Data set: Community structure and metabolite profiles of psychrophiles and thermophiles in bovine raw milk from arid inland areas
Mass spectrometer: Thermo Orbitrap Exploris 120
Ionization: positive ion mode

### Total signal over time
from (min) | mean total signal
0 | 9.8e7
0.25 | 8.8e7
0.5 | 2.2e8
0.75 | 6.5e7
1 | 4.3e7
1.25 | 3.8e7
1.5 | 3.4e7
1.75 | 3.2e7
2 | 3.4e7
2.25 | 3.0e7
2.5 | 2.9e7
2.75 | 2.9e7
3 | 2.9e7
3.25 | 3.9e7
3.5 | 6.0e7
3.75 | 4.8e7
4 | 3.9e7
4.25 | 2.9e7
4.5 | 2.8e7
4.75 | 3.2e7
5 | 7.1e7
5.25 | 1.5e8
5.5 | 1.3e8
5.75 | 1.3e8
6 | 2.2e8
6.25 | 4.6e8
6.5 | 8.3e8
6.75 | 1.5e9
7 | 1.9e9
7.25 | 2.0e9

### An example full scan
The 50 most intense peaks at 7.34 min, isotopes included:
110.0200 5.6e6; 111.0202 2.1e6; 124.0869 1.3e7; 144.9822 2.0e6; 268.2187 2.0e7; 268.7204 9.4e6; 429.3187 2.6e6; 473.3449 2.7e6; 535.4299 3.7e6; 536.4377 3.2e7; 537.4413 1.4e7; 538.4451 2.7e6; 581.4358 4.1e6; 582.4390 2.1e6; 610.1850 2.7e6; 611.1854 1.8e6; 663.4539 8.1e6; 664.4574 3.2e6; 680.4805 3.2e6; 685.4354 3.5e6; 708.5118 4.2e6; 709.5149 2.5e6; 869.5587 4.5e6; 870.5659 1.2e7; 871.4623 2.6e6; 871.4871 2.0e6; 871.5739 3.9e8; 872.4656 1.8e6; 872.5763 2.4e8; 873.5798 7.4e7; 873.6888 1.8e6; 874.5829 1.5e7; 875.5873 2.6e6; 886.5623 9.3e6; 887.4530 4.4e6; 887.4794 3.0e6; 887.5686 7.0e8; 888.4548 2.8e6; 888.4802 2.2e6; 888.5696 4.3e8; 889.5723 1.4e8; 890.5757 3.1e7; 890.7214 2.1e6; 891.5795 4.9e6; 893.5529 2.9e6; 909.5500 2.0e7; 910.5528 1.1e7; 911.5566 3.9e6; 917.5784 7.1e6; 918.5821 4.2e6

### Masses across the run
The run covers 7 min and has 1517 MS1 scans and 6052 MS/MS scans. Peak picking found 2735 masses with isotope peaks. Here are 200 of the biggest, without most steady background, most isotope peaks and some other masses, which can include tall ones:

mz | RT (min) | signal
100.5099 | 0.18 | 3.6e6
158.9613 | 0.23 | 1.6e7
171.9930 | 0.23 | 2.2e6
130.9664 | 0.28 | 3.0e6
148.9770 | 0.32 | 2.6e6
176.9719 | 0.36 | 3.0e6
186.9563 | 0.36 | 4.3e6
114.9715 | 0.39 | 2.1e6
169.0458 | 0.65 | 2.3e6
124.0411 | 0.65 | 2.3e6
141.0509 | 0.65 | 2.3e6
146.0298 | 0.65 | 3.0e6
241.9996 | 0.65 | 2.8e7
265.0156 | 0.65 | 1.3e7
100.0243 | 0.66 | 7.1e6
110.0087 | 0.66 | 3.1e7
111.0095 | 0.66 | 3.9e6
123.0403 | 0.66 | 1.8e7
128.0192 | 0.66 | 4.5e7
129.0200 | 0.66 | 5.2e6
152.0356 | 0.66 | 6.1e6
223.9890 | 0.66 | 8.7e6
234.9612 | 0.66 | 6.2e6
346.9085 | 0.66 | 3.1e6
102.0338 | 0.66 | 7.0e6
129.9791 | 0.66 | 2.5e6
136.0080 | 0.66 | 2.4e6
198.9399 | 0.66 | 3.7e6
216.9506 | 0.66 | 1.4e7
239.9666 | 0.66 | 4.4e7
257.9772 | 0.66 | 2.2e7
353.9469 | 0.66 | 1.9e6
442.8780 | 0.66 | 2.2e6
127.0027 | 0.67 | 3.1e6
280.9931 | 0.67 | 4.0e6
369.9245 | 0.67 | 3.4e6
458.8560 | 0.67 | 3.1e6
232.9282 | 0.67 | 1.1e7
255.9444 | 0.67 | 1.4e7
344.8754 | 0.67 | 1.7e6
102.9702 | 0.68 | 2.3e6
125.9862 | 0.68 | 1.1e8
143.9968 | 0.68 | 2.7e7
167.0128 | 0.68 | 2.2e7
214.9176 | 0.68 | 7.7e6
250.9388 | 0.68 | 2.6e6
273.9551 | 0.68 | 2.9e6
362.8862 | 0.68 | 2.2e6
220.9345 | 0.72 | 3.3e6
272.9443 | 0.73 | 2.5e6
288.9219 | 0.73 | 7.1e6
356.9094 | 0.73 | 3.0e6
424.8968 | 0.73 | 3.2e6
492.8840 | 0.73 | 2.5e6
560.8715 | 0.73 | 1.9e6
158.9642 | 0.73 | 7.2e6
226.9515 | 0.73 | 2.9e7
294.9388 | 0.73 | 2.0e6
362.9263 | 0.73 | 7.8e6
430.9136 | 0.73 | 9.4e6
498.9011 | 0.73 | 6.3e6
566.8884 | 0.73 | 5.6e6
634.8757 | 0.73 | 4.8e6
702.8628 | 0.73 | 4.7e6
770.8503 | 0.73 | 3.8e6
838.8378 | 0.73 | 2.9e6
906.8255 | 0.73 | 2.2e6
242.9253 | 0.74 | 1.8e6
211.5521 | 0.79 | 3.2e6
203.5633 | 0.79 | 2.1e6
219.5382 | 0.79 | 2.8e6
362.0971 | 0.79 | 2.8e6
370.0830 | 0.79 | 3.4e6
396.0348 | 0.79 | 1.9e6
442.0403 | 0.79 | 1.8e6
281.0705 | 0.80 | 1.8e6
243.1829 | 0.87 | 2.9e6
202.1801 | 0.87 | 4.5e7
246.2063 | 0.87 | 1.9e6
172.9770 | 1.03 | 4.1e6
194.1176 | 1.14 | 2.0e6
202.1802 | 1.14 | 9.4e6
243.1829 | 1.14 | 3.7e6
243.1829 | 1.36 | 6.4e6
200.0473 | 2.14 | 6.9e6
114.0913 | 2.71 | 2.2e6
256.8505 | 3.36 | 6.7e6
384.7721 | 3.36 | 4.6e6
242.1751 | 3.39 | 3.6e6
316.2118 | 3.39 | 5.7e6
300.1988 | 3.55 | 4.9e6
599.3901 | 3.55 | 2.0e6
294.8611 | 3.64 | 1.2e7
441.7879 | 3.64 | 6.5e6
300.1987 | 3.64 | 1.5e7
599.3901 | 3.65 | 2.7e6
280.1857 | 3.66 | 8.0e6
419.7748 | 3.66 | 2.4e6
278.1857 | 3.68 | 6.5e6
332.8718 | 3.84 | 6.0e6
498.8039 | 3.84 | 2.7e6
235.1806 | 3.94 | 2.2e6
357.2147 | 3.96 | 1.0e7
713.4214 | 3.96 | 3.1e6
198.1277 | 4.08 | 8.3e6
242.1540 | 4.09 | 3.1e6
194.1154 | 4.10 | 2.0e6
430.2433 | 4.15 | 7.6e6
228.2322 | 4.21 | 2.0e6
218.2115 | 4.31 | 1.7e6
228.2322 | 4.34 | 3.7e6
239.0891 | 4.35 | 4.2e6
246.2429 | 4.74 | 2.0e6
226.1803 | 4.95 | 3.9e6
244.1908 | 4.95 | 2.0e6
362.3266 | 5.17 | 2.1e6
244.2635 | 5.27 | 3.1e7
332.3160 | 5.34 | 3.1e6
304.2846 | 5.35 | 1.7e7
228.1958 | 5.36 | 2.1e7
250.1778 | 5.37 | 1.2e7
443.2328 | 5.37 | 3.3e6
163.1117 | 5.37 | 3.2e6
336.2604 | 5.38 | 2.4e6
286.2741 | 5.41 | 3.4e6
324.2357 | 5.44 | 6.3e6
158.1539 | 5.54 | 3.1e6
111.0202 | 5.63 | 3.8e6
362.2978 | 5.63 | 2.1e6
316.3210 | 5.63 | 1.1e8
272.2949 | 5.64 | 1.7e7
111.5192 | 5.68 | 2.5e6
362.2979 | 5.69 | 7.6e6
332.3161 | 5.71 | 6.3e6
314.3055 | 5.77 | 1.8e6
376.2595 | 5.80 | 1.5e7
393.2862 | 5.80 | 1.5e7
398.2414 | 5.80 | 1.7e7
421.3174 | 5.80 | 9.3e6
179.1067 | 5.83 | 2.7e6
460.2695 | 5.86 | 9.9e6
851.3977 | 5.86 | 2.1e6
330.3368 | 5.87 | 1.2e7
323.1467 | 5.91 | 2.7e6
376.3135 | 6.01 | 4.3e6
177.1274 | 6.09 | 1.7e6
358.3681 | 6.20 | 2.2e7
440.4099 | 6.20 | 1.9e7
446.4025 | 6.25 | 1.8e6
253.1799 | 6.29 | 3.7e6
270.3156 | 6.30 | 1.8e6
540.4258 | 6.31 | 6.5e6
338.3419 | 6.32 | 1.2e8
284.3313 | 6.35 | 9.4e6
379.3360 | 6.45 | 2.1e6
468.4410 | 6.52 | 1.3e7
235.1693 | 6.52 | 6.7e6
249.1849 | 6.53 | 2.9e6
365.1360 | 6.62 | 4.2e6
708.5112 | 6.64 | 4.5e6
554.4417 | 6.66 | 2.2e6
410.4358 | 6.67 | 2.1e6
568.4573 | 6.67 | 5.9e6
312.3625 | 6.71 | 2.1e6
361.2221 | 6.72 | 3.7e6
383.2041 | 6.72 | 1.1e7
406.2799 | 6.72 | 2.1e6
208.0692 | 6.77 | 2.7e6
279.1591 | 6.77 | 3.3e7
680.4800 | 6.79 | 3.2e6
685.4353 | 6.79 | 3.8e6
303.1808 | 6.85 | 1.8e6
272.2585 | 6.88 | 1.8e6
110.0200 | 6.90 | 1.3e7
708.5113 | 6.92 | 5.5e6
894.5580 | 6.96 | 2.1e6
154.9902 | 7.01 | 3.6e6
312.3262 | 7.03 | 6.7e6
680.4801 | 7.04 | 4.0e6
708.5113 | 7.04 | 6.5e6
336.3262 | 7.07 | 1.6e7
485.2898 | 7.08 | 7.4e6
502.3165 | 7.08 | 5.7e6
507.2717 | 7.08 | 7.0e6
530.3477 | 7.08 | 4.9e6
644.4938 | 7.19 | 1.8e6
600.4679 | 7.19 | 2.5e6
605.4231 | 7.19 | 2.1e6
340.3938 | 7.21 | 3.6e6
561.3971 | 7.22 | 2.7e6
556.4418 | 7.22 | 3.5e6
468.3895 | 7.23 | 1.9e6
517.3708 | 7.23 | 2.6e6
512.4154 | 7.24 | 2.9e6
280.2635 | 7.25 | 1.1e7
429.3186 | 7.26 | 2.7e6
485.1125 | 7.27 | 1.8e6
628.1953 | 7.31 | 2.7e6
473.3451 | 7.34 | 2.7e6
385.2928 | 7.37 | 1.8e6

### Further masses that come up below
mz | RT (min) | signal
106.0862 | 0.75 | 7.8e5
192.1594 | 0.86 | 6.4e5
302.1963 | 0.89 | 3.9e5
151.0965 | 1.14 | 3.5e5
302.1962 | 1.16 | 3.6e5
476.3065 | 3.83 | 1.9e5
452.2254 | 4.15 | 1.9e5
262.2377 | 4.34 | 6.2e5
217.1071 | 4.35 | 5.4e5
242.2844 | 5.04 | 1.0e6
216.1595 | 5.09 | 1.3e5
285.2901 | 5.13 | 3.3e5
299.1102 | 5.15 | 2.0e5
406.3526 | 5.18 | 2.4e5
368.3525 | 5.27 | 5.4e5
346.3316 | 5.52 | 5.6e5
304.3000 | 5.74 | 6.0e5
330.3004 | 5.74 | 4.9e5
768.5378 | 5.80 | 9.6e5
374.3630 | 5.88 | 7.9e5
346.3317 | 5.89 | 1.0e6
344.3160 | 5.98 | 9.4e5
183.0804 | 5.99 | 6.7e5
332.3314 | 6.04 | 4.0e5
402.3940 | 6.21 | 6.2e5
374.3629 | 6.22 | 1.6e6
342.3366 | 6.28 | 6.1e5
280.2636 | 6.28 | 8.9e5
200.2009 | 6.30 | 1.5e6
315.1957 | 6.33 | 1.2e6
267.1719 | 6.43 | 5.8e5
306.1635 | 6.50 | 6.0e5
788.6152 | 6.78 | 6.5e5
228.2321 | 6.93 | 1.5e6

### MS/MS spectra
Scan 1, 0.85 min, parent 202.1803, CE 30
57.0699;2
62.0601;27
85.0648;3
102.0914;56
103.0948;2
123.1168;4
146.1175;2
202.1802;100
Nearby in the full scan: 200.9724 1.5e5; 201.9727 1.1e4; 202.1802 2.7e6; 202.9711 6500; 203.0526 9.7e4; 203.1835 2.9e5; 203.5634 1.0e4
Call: [M+H]+, C11H23NO2, CC1(C)CC(O)CC(C)(C)N1CCO, 4-Hydroxy-1-(2-hydroxyethyl)-2,2,6,6-tetramethylpiperidine [level 2].
Peak formulas, by exact mass: 202.1802: C11H24NO2+ precursor; 146.1175: C7H16NO2+ loss of C4H8; 123.1168: C9H15+; 102.0914: C5H12NO+; 85.0648: C5H9O+; 62.0601: C2H8NO+

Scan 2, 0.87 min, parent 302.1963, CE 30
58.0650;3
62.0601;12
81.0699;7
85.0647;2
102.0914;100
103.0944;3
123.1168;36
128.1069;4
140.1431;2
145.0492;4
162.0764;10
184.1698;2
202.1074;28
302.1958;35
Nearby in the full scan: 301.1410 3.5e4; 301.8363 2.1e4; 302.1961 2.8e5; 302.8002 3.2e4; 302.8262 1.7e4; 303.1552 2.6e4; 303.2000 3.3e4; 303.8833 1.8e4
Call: Tentatively CC1(C)CC(OC(=O)CCC(=O)O)CC(C)(C)N1CCO or a related isomer (C15H27NO5, [M+H]+).
Peak formulas, by exact mass: 302.1958: C15H28NO5+ precursor; 202.1074: C9H16NO4+; 162.0764: C6H12NO4+; 123.1168: C9H15+; 102.0914: C5H12NO+; 81.0699: C6H9+; 62.0601: C2H8NO+

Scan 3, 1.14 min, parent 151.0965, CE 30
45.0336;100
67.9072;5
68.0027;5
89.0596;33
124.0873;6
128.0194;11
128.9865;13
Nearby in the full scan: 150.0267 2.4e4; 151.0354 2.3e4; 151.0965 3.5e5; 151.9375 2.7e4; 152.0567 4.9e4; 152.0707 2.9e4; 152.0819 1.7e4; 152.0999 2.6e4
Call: Likely Triethylene glycol, OCCOCCOCCO (C6H14O4, [M+H]+). Class: Organooxygen compounds.
Candidates for C6H14O4 [M+H]+, with the chance of each: 78% Triethylene glycol, OCCOCCOCCO; 22% something else
Peak formulas, by exact mass: 89.0596: C4H9O2+ (*CCOCCO); 45.0336: C2H5O+

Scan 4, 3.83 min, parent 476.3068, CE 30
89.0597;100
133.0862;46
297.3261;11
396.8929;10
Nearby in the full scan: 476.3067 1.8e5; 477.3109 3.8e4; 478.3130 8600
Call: Likely decaethylene glycol, OCCOCCOCCOCCOCCOCCOCCOCCOCCOCCO (C20H42O11, [M+NH4]+). Class: Organooxygen compounds.
Candidates for C20H42O11 [M+NH4]+, with the chance of each: 89% decaethylene glycol, OCCOCCOCCOCCOCCOCCOCCOCCOCCOCCO; 3% COC(COCCOCCOCCOCCOCCOCCOCCOCCO)OC; 8% something else
Peak formulas, by exact mass: 133.0862: C6H13O3+ (*CCOCCOCCO); 89.0597: C4H9O2+ (*CCOCCO)

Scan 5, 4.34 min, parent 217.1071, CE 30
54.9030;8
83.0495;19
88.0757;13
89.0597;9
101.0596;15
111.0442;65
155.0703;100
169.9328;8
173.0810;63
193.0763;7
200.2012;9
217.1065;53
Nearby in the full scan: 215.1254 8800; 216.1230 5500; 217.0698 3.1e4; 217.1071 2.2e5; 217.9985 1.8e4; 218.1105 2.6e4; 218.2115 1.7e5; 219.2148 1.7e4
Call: Tentatively Lactone G (AA-DEG), O=C1CCCCC(=O)OCCOCCO1 (C10H16O5, [M+H]+).
Candidates for C10H16O5 [M+H]+, with the chance of each: 60% Lactone G (AA-DEG), O=C1CCCCC(=O)OCCOCCO1; 40% something else
Peak formulas, by exact mass: 217.1065: C10H17O5+ precursor; 173.0810: C8H13O4+ loss of C2H4O; 155.0703: C8H11O3+ loss of C2H6O2; 111.0442: C6H7O2+; 101.0596: C5H9O2+; 89.0597: C4H9O2+; 83.0495: C5H7O+

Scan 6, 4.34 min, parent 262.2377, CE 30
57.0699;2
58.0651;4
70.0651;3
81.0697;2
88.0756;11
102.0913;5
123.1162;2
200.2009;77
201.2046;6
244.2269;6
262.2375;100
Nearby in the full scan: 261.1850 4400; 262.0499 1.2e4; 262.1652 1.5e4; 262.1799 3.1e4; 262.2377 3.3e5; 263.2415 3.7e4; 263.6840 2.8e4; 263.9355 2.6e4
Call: Likely 2-[2-(2-hydroxyethoxy)ethyl-octylamino]ethanol, CCCCCCCCN(CCO)CCOCCO (C14H31NO3, [M+H]+). Class: Organonitrogen compounds.
Candidates for C14H31NO3 [M+H]+, with the chance of each: 70% 2-[2-(2-hydroxyethoxy)ethyl-octylamino]ethanol, CCCCCCCCN(CCO)CCOCCO; 30% something else
Peak formulas, by exact mass: 262.2375: C14H32NO3+ precursor; 244.2269: C14H30NO2+ loss of H2O; 200.2009: C12H26NO+ (*CCN(CCO)CCCCCCCC); 102.0913: C5H12NO+; 88.0756: C4H10NO+; 58.0651: C3H8N+

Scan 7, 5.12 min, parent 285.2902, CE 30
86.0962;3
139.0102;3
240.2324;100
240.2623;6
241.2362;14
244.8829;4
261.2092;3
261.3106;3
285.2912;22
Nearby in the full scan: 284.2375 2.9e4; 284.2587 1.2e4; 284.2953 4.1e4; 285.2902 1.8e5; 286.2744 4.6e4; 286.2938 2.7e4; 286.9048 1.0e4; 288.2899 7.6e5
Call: Tentatively N-[3-(Dimethylamino)propyl]dodecanamide, CCCCCCCCCCCC(=O)NCCCN(C)C or a related isomer (C17H36N2O, [M+H]+). A better scan would help confirm this.
Candidates for C17H36N2O [M+H]+, with the chance of each: 47% N-[3-(Dimethylamino)propyl]dodecanamide, CCCCCCCCCCCC(=O)NCCCN(C)C; 10% N-[2-(dimethylamino)ethyl]tridecanamide, CCCCCCCCCCCCC(=O)NCCN(C)C; 4% N-[3-(ethylamino)propyl]dodecanamide, CCCCCCCCCCCC(=O)NCCCNCC; 39% something else
Peak formulas, by exact mass: 285.2912: C17H37N2O+ precursor; 240.2324: C15H30NO+ loss of C2H7N

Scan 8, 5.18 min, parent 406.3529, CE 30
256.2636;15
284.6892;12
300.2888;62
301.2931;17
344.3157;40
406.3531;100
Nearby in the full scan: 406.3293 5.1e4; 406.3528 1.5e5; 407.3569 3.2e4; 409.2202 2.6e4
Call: Tentatively CCCCCCCCCCCCN(CCOCCO)CCOCCOCCO or a related isomer (C22H47NO5, [M+H]+).
Peak formulas, by exact mass: 406.3531: C22H48NO5+ precursor; 344.3157: C20H42NO3+ loss of C2H6O2; 300.2888: C18H38NO2+; 256.2636: C16H34NO+

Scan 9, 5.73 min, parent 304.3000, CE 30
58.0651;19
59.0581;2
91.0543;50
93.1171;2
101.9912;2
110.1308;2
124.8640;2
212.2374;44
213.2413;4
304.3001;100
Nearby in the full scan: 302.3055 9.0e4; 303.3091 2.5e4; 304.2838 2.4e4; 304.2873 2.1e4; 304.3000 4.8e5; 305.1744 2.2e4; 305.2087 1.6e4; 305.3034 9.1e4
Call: Benzododecinium, CCCCCCCCCCCC[N+](C)(C)Cc1ccccc1 or a close isomer (C21H38N, [M]+). Class: Benzene and substituted derivatives.
Peak formulas, by exact mass: 304.3001: C21H38N+ precursor; 212.2374: C14H30N+ loss of C7H8; 91.0543: C7H7+; 58.0651: C3H8N+

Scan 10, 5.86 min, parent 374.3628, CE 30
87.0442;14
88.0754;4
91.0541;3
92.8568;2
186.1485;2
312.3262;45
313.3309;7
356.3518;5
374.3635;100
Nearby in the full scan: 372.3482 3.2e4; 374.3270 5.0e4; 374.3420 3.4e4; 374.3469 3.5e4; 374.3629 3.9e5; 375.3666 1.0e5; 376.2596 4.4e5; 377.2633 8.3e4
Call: Tentatively 2-[hexadecyl-[2-(2-hydroxyethoxy)ethyl]amino]ethanol, CCCCCCCCCCCCCCCCN(CCO)CCOCCO or a related isomer (C22H47NO3, [M+H]+). Class: Organonitrogen compounds.
Peak formulas, by exact mass: 374.3635: C22H48NO3+ precursor; 356.3518: C22H46NO2+ loss of H2O; 312.3262: C20H42NO+ loss of C2H6O2; 91.0541: C7H7+; 88.0754: C4H10NO+; 87.0442: C4H7O2+

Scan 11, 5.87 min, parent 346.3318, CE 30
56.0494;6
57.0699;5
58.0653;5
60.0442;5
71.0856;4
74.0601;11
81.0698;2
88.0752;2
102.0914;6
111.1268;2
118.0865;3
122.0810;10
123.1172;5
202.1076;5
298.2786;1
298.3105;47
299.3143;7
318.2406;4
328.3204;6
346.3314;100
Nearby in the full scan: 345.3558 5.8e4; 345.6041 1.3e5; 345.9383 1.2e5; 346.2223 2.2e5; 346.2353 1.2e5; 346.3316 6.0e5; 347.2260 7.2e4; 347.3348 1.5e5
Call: Tentatively N,N-bis(2-hydroxyethyl)hexadecan-1-amine oxide, CCCCCCCCCCCCCCCC[N+]([O-])(CCO)CCO or a related isomer (C20H43NO3, [M+H]+). Class: Organonitrogen compounds. The spectrum may be mixed.
Peak formulas, by exact mass: 346.3314: C20H44NO3+ precursor; 328.3204: C20H42NO2+ loss of H2O; 298.3105: C19H40NO+ loss of CH4O2; 123.1172: C9H15+; 122.0810: C4H12NO3+; 118.0865: C5H12NO2+; 102.0914: C5H12NO+; 88.0752: C4H10NO+; 81.0698: C6H9+; 74.0601: C3H8NO+; 71.0856: C5H11+; 60.0442: C2H6NO+; 58.0653: C3H8N+; 57.0699: C4H9+; 56.0494: C3H6N+

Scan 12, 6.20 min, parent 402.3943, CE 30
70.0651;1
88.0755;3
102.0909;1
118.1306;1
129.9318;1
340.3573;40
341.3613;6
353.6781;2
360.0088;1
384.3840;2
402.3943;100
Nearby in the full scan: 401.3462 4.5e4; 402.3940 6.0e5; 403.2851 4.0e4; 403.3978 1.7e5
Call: Tentatively 2-[2-(2-hydroxyethoxy)ethyl-octadecylamino]ethanol, CCCCCCCCCCCCCCCCCCN(CCO)CCOCCO or a related isomer (C24H51NO3, [M+H]+). Class: Organonitrogen compounds.
Peak formulas, by exact mass: 402.3943: C24H52NO3+ precursor; 384.3840: C24H50NO2+ loss of H2O; 340.3573: C22H46NO+ loss of C2H6O2; 88.0755: C4H10NO+

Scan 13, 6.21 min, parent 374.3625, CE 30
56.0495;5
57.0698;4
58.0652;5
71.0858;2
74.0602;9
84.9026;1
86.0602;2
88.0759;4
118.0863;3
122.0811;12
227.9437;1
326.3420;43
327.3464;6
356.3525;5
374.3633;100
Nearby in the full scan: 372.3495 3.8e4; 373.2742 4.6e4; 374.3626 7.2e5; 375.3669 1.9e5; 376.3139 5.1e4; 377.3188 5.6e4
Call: Tentatively N,N-bis(2-hydroxyethyl)octadecan-1-amine oxide, CCCCCCCCCCCCCCCCCC[N+]([O-])(CCO)CCO or a related isomer (C22H47NO3, [M+H]+). Class: Organonitrogen compounds.
Peak formulas, by exact mass: 374.3633: C22H48NO3+ precursor; 356.3525: C22H46NO2+ loss of H2O; 326.3420: C21H44NO+ loss of CH4O2; 122.0811: C4H12NO3+; 118.0863: C5H12NO2+; 88.0759: C4H10NO+; 86.0602: C4H8NO+; 74.0602: C3H8NO+; 71.0858: C5H11+; 58.0652: C3H8N+; 57.0698: C4H9+; 56.0495: C3H6N+

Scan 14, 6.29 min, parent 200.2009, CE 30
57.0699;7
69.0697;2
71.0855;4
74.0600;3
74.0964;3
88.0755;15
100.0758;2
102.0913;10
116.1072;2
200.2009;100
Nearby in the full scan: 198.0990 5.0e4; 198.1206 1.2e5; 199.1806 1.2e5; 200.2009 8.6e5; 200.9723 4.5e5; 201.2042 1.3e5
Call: Likely Dodecanamide, CCCCCCCCCCCC(N)=O or a close isomer (C12H25NO, [M+H]+). Class: Fatty Acyls.
Peak formulas, by exact mass: 200.2009: C12H26NO+ precursor; 116.1072: C6H14NO+ loss of C6H12; 102.0913: C5H12NO+ loss of C7H14; 100.0758: C5H10NO+; 88.0755: C4H10NO+; 74.0964: C4H12N+; 74.0600: C3H8NO+; 71.0855: C5H11+; 69.0697: C5H9+; 57.0699: C4H9+

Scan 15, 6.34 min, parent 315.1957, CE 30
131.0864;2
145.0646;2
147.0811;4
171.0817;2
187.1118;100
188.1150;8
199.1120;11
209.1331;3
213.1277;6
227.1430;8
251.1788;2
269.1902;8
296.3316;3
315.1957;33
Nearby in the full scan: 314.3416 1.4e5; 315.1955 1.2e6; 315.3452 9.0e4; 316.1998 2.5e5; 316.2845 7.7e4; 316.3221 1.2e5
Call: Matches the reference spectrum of 1,4a-dimethyl-9-oxo-7-propan-2-yl-3,4,10,10a-tetrahydro-2H-phenanthrene-1-carboxylic acid. Formula C20H26O3, ion [M+H]+, structure c1(C(C)C)ccc2c(c1)C(=O)CC1C(C)(C(=O)O)CCCC21C. Compound class: Prenol lipids.
Peak formulas, by exact mass: 315.1957: C20H27O3+ precursor; 269.1902: C19H25O+ loss of CH2O2; 251.1788: C19H23+ loss of CH2O2 + H2O; 227.1430: C16H19O+ loss of C4H8O2; 213.1277: C15H17O+; 209.1331: C16H17+; 199.1120: C14H15O+; 187.1118: C13H15O+; 147.0811: C10H11O+; 145.0646: C10H9O+; 131.0864: C10H11+

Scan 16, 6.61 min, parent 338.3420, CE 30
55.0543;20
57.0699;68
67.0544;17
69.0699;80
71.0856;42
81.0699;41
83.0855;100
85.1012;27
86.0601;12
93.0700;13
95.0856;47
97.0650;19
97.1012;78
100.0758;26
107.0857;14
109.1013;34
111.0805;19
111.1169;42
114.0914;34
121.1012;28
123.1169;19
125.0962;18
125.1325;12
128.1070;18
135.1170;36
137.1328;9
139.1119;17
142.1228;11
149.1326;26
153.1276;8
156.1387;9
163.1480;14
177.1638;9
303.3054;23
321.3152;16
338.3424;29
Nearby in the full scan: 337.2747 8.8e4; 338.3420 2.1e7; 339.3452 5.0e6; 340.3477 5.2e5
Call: [M+H]+ of FA 22:1 amide, C22H43NO; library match, given at the level the spectrum supports. The chain is known only by its carbons and double bonds. (fatty acid amide).
Peak formulas, by exact mass: 338.3424: C22H44NO+ precursor; 321.3152: C22H41O+ loss of NH3; 303.3054: C22H39+ loss of H2O + NH3; 177.1638: C13H21+; 163.1480: C12H19+; 156.1387: C9H18NO+; 149.1326: C11H17+; 142.1228: C8H16NO+; 139.1119: C9H15O+; 137.1328: C10H17+; 135.1170: C10H15+; 128.1070: C7H14NO+; 125.1325: C9H17+; 125.0962: C8H13O+; 123.1169: C9H15+; 121.1012: C9H13+; 114.0914: C6H12NO+; 111.1169: C8H15+; 111.0805: C7H11O+; 109.1013: C8H13+; 107.0857: C8H11+; 100.0758: C5H10NO+; 97.1012: C7H13+; 97.0650: C6H9O+; 95.0856: C7H11+; 93.0700: C7H9+; 86.0601: C4H8NO+; 85.1012: C6H13+; 83.0855: C6H11+; 81.0699: C6H9+; 71.0856: C5H11+; 69.0699: C5H9+; 67.0544: C5H7+; 57.0699: C4H9+; 55.0543: C4H7+

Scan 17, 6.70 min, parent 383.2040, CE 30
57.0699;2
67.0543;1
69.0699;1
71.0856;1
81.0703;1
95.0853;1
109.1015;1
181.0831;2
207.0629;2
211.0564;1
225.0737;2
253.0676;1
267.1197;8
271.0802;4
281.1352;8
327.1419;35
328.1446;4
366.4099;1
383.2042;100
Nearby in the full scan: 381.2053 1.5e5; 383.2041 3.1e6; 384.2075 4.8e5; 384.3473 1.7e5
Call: Likely Tributyl citrate, CCCCOC(=O)CC(O)(CC(=O)OCCCC)C(=O)OCCCC (C18H32O7, [M+Na]+). Class: Carboxylic acids and derivatives.
Candidates for C18H32O7 [M+Na]+, with the chance of each: 87% Tributyl citrate, CCCCOC(=O)CC(O)(CC(=O)OCCCC)C(=O)OCCCC; 6% tris(2-methylpropyl) 2-hydroxypropane-1,2,3-tricarboxylate, CC(C)COC(=O)CC(O)(CC(=O)OCC(C)C)C(=O)OCC(C)C; 7% something else
Peak formulas, by exact mass: 383.2042: C18H32NaO7+ precursor; 327.1419: C14H24NaO7+ loss of C4H8; 281.1352: C13H22NaO5+; 267.1197: C12H20NaO5+; 225.0737: C9H14NaO5+; 207.0629: C9H12NaO4+; 181.0831: C8H14NaO3+; 57.0699: C4H9+ (*CCCC)

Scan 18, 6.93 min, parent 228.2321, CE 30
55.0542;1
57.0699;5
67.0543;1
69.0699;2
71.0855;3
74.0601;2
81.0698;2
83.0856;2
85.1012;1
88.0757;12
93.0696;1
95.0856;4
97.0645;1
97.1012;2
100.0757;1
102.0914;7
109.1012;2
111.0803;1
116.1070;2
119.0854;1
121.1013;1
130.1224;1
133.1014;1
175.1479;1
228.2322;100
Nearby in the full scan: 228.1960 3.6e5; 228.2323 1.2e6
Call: Tetradecanamide, CCCCCCCCCCCCCC(N)=O or a close isomer (C14H29NO, [M+H]+). Class: Fatty Acyls.
Peak formulas, by exact mass: 228.2322: C14H30NO+ precursor; 130.1224: C7H16NO+ loss of C7H14; 121.1013: C9H13+; 116.1070: C6H14NO+; 111.0803: C7H11O+; 109.1012: C8H13+; 102.0914: C5H12NO+; 100.0757: C5H10NO+; 97.1012: C7H13+; 97.0645: C6H9O+; 95.0856: C7H11+; 93.0696: C7H9+; 88.0757: C4H10NO+; 85.1012: C6H13+; 83.0856: C6H11+; 81.0698: C6H9+; 74.0601: C3H8NO+; 71.0855: C5H11+; 69.0699: C5H9+; 67.0543: C5H7+; 57.0699: C4H9+; 55.0542: C4H7+

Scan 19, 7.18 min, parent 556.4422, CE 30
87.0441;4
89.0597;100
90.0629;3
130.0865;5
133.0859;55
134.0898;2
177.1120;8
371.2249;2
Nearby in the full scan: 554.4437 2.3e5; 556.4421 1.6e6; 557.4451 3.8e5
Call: Likely Octaethylene glycol monododecyl ether, CCCCCCCCCCCCOCCOCCOCCOCCOCCOCCOCCOCCO or a close isomer (C28H58O9, [M+NH4]+). Class: Organooxygen compounds.
Peak formulas, by exact mass: 177.1120: C8H17O4+; 133.0859: C6H13O3+; 89.0597: C4H9O2+

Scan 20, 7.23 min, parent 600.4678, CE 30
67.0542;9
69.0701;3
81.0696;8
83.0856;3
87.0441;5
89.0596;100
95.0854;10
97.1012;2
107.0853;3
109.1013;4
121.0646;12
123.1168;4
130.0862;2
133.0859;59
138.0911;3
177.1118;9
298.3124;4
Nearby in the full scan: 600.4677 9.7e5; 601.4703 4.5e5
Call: Likely Polidocanol, CCCCCCCCCCCCOCCOCCOCCOCCOCCOCCOCCOCCOCCO or a close isomer (C30H62O10, [M+NH4]+). Class: Organooxygen compounds.
Peak formulas, by exact mass: 177.1118: C8H17O4+; 133.0859: C6H13O3+; 121.0646: C8H9O+; 109.1013: C8H13+; 95.0854: C7H11+; 89.0596: C4H9O2+; 87.0441: C4H7O2+; 81.0696: C6H9+; 67.0542: C5H7+

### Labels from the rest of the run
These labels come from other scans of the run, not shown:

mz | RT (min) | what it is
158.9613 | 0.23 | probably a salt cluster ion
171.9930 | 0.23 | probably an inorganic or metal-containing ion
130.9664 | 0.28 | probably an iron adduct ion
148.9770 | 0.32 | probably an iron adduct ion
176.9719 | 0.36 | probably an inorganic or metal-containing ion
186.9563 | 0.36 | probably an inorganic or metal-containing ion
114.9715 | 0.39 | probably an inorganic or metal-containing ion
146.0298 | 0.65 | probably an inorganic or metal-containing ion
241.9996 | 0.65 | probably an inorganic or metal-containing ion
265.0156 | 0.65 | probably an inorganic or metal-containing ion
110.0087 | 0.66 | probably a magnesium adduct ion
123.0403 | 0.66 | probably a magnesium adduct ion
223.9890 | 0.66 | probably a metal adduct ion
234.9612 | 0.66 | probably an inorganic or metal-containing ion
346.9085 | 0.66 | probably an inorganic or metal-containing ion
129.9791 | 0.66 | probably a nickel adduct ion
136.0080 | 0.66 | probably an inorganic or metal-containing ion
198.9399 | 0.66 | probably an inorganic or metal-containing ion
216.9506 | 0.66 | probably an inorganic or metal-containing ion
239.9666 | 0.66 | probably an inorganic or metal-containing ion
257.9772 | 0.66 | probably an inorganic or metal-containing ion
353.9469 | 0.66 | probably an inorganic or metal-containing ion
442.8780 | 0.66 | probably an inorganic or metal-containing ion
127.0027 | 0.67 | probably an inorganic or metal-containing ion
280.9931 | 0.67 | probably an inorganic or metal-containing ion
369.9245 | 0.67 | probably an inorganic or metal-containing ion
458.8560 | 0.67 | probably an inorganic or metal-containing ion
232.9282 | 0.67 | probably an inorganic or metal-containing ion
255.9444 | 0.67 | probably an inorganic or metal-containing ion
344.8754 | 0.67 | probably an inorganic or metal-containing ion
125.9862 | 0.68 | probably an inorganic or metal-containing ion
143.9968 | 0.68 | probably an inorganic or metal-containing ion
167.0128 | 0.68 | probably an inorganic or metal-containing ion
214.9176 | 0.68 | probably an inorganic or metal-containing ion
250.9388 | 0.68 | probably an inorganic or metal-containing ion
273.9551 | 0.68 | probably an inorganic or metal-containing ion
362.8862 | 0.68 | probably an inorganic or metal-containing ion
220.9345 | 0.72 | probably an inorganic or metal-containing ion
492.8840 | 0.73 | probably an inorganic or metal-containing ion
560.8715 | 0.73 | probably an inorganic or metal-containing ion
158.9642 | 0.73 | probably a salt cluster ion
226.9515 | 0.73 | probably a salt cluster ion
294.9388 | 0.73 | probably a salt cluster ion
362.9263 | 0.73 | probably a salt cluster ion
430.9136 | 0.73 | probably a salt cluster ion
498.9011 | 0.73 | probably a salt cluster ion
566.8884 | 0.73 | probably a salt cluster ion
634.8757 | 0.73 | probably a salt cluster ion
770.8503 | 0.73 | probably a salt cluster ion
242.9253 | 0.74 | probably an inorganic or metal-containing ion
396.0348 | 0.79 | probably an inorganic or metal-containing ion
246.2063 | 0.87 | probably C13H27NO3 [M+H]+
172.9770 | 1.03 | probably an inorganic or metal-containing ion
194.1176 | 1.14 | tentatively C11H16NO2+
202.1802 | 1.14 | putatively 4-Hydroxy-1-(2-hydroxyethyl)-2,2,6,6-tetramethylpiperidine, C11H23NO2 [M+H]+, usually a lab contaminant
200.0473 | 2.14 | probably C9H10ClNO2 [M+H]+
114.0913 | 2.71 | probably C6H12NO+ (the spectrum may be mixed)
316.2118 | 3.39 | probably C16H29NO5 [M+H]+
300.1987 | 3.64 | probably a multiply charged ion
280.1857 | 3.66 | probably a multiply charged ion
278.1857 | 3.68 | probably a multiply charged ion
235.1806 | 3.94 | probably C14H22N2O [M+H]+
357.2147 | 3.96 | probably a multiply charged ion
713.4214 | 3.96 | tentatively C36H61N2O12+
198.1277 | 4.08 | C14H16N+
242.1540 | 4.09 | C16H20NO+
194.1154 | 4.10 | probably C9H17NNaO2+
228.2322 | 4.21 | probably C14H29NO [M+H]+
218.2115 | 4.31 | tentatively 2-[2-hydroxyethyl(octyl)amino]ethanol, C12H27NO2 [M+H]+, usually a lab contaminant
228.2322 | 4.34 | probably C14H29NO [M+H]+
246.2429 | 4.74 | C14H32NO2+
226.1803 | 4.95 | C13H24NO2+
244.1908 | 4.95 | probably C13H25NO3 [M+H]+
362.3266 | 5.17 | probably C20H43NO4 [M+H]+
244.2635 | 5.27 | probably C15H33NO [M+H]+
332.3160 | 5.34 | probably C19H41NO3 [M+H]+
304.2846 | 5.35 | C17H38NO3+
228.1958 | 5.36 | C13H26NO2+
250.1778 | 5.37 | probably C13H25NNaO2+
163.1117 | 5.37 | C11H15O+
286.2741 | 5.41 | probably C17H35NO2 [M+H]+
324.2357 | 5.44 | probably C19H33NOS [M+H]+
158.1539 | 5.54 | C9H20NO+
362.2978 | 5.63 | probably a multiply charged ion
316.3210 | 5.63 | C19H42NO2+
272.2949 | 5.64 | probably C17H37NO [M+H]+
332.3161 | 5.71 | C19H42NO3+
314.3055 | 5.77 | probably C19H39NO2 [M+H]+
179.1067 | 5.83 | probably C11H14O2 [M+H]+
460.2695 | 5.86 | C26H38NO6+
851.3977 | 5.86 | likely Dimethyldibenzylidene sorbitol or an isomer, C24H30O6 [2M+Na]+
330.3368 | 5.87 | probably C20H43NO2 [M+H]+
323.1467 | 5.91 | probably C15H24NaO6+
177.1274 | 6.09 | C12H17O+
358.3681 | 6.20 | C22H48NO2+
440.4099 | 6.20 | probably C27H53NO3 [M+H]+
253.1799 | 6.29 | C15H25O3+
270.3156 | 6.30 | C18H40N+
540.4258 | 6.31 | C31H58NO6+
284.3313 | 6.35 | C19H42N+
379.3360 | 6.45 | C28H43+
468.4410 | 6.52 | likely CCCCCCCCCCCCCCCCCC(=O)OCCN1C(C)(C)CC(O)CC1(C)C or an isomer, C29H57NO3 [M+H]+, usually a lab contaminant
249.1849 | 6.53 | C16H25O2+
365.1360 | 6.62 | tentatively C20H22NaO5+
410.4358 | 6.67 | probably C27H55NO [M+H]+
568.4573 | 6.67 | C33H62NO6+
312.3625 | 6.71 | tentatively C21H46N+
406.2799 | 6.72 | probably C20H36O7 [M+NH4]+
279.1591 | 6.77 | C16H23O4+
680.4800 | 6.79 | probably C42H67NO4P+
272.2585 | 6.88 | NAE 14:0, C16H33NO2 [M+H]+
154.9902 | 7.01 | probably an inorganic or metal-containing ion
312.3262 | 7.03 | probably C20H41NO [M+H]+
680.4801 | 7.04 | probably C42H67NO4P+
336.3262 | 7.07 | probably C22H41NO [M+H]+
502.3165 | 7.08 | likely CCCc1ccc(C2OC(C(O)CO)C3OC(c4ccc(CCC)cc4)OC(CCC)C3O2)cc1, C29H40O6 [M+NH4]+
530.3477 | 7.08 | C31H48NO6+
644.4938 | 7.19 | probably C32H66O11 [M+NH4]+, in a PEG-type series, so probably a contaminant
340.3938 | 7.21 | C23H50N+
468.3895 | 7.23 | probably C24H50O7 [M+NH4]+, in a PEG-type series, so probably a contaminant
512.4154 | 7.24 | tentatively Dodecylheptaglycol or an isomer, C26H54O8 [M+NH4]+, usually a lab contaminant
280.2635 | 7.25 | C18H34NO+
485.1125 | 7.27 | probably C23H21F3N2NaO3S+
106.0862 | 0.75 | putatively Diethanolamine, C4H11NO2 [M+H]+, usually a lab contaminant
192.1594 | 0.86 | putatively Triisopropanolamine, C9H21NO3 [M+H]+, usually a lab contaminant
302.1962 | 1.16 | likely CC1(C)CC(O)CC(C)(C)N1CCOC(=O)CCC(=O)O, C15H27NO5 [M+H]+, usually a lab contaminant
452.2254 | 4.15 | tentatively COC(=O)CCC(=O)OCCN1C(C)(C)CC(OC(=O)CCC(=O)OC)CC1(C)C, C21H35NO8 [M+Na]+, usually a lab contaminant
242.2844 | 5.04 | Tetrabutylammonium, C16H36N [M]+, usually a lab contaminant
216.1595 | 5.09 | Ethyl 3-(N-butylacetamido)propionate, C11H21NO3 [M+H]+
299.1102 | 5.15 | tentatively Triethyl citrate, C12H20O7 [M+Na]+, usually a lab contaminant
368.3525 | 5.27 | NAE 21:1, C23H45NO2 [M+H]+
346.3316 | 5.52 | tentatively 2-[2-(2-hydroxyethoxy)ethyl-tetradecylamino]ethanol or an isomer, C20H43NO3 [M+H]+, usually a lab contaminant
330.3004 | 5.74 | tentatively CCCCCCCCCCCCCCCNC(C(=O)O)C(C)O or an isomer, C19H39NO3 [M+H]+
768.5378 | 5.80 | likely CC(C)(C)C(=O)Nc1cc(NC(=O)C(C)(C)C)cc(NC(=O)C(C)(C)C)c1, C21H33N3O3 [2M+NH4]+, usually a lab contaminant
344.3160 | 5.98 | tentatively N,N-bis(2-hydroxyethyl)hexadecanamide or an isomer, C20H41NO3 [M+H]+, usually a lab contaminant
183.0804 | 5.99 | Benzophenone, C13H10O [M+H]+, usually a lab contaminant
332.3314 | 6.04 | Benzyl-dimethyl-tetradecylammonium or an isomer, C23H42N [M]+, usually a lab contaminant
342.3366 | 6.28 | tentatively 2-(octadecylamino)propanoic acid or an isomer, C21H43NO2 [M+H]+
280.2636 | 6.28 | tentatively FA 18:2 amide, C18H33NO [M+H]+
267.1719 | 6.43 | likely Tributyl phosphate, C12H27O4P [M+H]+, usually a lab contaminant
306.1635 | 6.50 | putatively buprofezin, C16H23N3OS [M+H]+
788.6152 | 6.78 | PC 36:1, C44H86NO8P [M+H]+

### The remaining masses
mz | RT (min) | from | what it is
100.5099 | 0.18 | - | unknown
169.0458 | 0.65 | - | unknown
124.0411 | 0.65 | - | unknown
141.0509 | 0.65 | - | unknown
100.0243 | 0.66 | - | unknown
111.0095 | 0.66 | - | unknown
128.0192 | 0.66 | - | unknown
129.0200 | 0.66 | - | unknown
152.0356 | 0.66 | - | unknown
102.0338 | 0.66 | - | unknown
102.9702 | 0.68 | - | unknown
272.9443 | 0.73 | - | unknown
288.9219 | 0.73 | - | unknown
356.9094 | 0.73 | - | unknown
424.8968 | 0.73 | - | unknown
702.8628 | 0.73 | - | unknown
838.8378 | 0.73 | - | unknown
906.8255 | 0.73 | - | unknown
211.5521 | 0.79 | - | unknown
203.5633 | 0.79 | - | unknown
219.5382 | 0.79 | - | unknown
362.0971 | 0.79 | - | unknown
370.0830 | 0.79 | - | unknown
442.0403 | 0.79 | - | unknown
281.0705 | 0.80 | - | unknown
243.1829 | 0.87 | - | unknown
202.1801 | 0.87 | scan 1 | putatively 4-Hydroxy-1-(2-hydroxyethyl)-2,2,6,6-tetramethylpiperidine, C11H23NO2 [M+H]+, usually a lab contaminant
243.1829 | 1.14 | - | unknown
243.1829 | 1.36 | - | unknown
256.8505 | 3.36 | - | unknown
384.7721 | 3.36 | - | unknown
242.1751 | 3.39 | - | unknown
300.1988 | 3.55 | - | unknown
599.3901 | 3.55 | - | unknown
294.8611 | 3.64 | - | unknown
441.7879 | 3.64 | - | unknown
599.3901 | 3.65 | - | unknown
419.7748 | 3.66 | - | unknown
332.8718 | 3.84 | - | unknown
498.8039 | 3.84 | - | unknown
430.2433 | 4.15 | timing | probably [M+H]+ of the molecule that gives 452.2254 (C21H35NO8), usually a lab contaminant
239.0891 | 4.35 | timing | probably [M+Na]+ of the molecule that gives 217.1071 (tentatively Lactone G (AA-DEG)), usually a lab contaminant
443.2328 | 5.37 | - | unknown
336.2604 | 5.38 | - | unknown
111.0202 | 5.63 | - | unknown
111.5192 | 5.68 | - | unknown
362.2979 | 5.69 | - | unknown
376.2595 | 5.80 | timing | probably [M+H]+ of the molecule that gives 768.5378 (C21H33N3O3), usually a lab contaminant
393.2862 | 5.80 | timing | probably [M+NH4]+ of the molecule that gives 768.5378 (C21H33N3O3), usually a lab contaminant
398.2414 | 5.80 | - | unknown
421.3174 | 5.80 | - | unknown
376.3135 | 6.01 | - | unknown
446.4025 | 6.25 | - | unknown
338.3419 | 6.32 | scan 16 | putatively FA 22:1 amide, C22H43NO [M+H]+, usually a lab contaminant
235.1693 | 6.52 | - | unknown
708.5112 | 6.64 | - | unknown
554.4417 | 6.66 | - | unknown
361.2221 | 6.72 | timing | probably [M+H]+ of the molecule that gives 383.2041 (likely Tributyl citrate), usually a lab contaminant
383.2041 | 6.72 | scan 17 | likely Tributyl citrate, C18H32O7 [M+Na]+, usually a lab contaminant
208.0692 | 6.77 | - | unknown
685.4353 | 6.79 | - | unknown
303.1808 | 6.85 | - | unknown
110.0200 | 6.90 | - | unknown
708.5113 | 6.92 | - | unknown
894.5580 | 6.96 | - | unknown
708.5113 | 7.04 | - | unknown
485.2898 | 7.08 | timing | probably [M+H]+ of the molecule that gives 502.3165 (C29H40O6)
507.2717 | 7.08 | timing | probably [M+Na]+ of the molecule that gives 502.3165 (C29H40O6)
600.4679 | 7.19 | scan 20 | likely Polidocanol or an isomer, C30H62O10 [M+NH4]+, usually a lab contaminant
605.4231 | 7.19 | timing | probably [M+Na]+ of the molecule that gives 600.4679 (likely Polidocanol or an isomer), usually a lab contaminant
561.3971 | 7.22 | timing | probably [M+Na]+ of the molecule that gives 556.4418 (likely Octaethylene glycol monododecyl ether or an isomer), usually a lab contaminant
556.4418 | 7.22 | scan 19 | likely Octaethylene glycol monododecyl ether or an isomer, C28H58O9 [M+NH4]+, usually a lab contaminant
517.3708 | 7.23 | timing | probably [M+Na]+ of the molecule that gives 512.4154 (tentatively Dodecylheptaglycol or an isomer), usually a lab contaminant
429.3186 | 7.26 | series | likely a PEG-type polymer or detergent, in a series with steps of C2H4O
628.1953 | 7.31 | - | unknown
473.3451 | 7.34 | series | likely a PEG-type polymer or detergent, in a series with steps of C2H4O
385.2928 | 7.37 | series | likely a PEG-type polymer or detergent, in a series with steps of C2H4O
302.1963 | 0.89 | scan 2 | tentatively CC1(C)CC(OC(=O)CCC(=O)O)CC(C)(C)N1CCO or an isomer, C15H27NO5 [M+H]+, usually a lab contaminant
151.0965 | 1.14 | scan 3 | likely Triethylene glycol, C6H14O4 [M+H]+, usually a lab contaminant
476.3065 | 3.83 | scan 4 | likely decaethylene glycol, C20H42O11 [M+NH4]+, usually a lab contaminant
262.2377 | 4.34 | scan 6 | likely 2-[2-(2-hydroxyethoxy)ethyl-octylamino]ethanol, C14H31NO3 [M+H]+, usually a lab contaminant
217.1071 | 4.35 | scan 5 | tentatively Lactone G (AA-DEG), C10H16O5 [M+H]+, usually a lab contaminant
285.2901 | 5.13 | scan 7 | tentatively N-[3-(Dimethylamino)propyl]dodecanamide or an isomer, C17H36N2O [M+H]+, usually a lab contaminant
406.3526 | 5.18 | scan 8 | tentatively CCCCCCCCCCCCN(CCOCCO)CCOCCOCCO or an isomer, C22H47NO5 [M+H]+, usually a lab contaminant
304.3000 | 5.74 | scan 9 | Benzododecinium or an isomer, C21H38N [M]+, usually a lab contaminant
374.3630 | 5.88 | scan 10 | tentatively 2-[hexadecyl-[2-(2-hydroxyethoxy)ethyl]amino]ethanol or an isomer, C22H47NO3 [M+H]+, usually a lab contaminant
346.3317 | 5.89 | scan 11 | tentatively N,N-bis(2-hydroxyethyl)hexadecan-1-amine oxide or an isomer, C20H43NO3 [M+H]+ (the spectrum may be mixed), usually a lab contaminant
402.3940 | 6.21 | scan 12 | tentatively 2-[2-(2-hydroxyethoxy)ethyl-octadecylamino]ethanol or an isomer, C24H51NO3 [M+H]+, usually a lab contaminant
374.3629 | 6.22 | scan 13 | tentatively N,N-bis(2-hydroxyethyl)octadecan-1-amine oxide or an isomer, C22H47NO3 [M+H]+, usually a lab contaminant
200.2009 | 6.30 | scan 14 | likely Dodecanamide or an isomer, C12H25NO [M+H]+, usually a lab contaminant
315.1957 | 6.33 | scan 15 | putatively 1,4a-dimethyl-9-oxo-7-propan-2-yl-3,4,10,10a-tetrahydro-2H-phenanthrene-1-carboxylic acid, C20H26O3 [M+H]+
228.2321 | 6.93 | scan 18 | Tetradecanamide or an isomer, C14H29NO [M+H]+, usually a lab contaminant

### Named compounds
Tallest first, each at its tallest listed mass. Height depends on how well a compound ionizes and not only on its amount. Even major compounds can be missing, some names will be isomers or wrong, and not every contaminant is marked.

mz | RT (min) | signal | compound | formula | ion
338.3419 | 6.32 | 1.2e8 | putatively FA 22:1 amide, usually a lab contaminant | C22H43NO | [M+H]+
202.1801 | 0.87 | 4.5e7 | putatively 4-Hydroxy-1-(2-hydroxyethyl)-2,2,6,6-tetramethylpiperidine, usually a lab contaminant | C11H23NO2 | [M+H]+
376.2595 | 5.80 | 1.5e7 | likely CC(C)(C)C(=O)Nc1cc(NC(=O)C(C)(C)C)cc(NC(=O)C(C)(C)C)c1, usually a lab contaminant | C21H33N3O3 | probably [M+H]+
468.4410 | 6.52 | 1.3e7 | likely CCCCCCCCCCCCCCCCCC(=O)OCCN1C(C)(C)CC(O)CC1(C)C or an isomer, usually a lab contaminant | C29H57NO3 | [M+H]+
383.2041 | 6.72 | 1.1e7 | likely Tributyl citrate, usually a lab contaminant | C18H32O7 | [M+Na]+
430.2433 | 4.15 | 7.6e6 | tentatively COC(=O)CCC(=O)OCCN1C(C)(C)CC(OC(=O)CCC(=O)OC)CC1(C)C, usually a lab contaminant | C21H35NO8 | probably [M+H]+
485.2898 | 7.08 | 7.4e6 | likely CCCc1ccc(C2OC(C(O)CO)C3OC(c4ccc(CCC)cc4)OC(CCC)C3O2)cc1 | C29H40O6 | probably [M+H]+
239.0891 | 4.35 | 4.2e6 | tentatively Lactone G (AA-DEG), usually a lab contaminant | C10H16O5 | probably [M+Na]+
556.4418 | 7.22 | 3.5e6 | likely Octaethylene glycol monododecyl ether or an isomer, usually a lab contaminant | C28H58O9 | [M+NH4]+
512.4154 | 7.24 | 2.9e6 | tentatively Dodecylheptaglycol or an isomer, usually a lab contaminant | C26H54O8 | [M+NH4]+
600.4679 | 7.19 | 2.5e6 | likely Polidocanol or an isomer, usually a lab contaminant | C30H62O10 | [M+NH4]+
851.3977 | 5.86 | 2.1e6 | likely Dimethyldibenzylidene sorbitol or an isomer | C24H30O6 | [2M+Na]+
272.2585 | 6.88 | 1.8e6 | NAE 14:0 | C16H33NO2 | [M+H]+
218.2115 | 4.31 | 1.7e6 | tentatively 2-[2-hydroxyethyl(octyl)amino]ethanol, usually a lab contaminant | C12H27NO2 | [M+H]+
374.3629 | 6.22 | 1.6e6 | tentatively N,N-bis(2-hydroxyethyl)octadecan-1-amine oxide or an isomer, usually a lab contaminant | C22H47NO3 | [M+H]+
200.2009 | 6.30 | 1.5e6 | likely Dodecanamide or an isomer, usually a lab contaminant | C12H25NO | [M+H]+
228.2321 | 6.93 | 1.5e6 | Tetradecanamide or an isomer, usually a lab contaminant | C14H29NO | [M+H]+
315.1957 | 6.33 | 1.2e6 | putatively 1,4a-dimethyl-9-oxo-7-propan-2-yl-3,4,10,10a-tetrahydro-2H-phenanthrene-1-carboxylic acid | C20H26O3 | [M+H]+
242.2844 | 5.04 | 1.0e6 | Tetrabutylammonium, usually a lab contaminant | C16H36N | [M]+
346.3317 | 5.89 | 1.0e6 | tentatively N,N-bis(2-hydroxyethyl)hexadecan-1-amine oxide or an isomer (the spectrum may be mixed), usually a lab contaminant | C20H43NO3 | [M+H]+
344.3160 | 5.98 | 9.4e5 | tentatively N,N-bis(2-hydroxyethyl)hexadecanamide or an isomer, usually a lab contaminant | C20H41NO3 | [M+H]+
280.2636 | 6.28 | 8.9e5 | tentatively FA 18:2 amide | C18H33NO | [M+H]+
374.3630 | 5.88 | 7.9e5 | tentatively 2-[hexadecyl-[2-(2-hydroxyethoxy)ethyl]amino]ethanol or an isomer, usually a lab contaminant | C22H47NO3 | [M+H]+
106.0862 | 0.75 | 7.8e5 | putatively Diethanolamine, usually a lab contaminant | C4H11NO2 | [M+H]+
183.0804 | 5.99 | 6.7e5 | Benzophenone, usually a lab contaminant | C13H10O | [M+H]+
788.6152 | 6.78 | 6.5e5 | PC 36:1 | C44H86NO8P | [M+H]+
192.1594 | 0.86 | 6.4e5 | putatively Triisopropanolamine, usually a lab contaminant | C9H21NO3 | [M+H]+
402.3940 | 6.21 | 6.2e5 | tentatively 2-[2-(2-hydroxyethoxy)ethyl-octadecylamino]ethanol or an isomer, usually a lab contaminant | C24H51NO3 | [M+H]+
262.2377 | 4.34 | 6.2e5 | likely 2-[2-(2-hydroxyethoxy)ethyl-octylamino]ethanol, usually a lab contaminant | C14H31NO3 | [M+H]+
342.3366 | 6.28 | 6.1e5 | tentatively 2-(octadecylamino)propanoic acid or an isomer | C21H43NO2 | [M+H]+
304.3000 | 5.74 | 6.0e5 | Benzododecinium or an isomer, usually a lab contaminant | C21H38N | [M]+
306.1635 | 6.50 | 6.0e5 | putatively buprofezin | C16H23N3OS | [M+H]+
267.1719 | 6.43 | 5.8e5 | likely Tributyl phosphate, usually a lab contaminant | C12H27O4P | [M+H]+
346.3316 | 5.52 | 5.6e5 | tentatively 2-[2-(2-hydroxyethoxy)ethyl-tetradecylamino]ethanol or an isomer, usually a lab contaminant | C20H43NO3 | [M+H]+
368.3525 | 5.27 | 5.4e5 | NAE 21:1 | C23H45NO2 | [M+H]+
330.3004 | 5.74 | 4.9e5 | tentatively CCCCCCCCCCCCCCCNC(C(=O)O)C(C)O or an isomer | C19H39NO3 | [M+H]+
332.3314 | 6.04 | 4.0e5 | Benzyl-dimethyl-tetradecylammonium or an isomer, usually a lab contaminant | C23H42N | [M]+
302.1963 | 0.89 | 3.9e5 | tentatively CC1(C)CC(OC(=O)CCC(=O)O)CC(C)(C)N1CCO or an isomer, usually a lab contaminant | C15H27NO5 | [M+H]+
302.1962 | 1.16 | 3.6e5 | likely CC1(C)CC(O)CC(C)(C)N1CCOC(=O)CCC(=O)O, usually a lab contaminant | C15H27NO5 | [M+H]+
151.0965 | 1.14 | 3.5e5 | likely Triethylene glycol, usually a lab contaminant | C6H14O4 | [M+H]+
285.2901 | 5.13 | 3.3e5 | tentatively N-[3-(Dimethylamino)propyl]dodecanamide or an isomer, usually a lab contaminant | C17H36N2O | [M+H]+
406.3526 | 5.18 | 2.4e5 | tentatively CCCCCCCCCCCCN(CCOCCO)CCOCCOCCO or an isomer, usually a lab contaminant | C22H47NO5 | [M+H]+
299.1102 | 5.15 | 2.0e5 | tentatively Triethyl citrate, usually a lab contaminant | C12H20O7 | [M+Na]+
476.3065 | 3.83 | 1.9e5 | likely decaethylene glycol, usually a lab contaminant | C20H42O11 | [M+NH4]+
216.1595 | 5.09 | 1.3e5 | Ethyl 3-(N-butylacetamido)propionate | C11H21NO3 | [M+H]+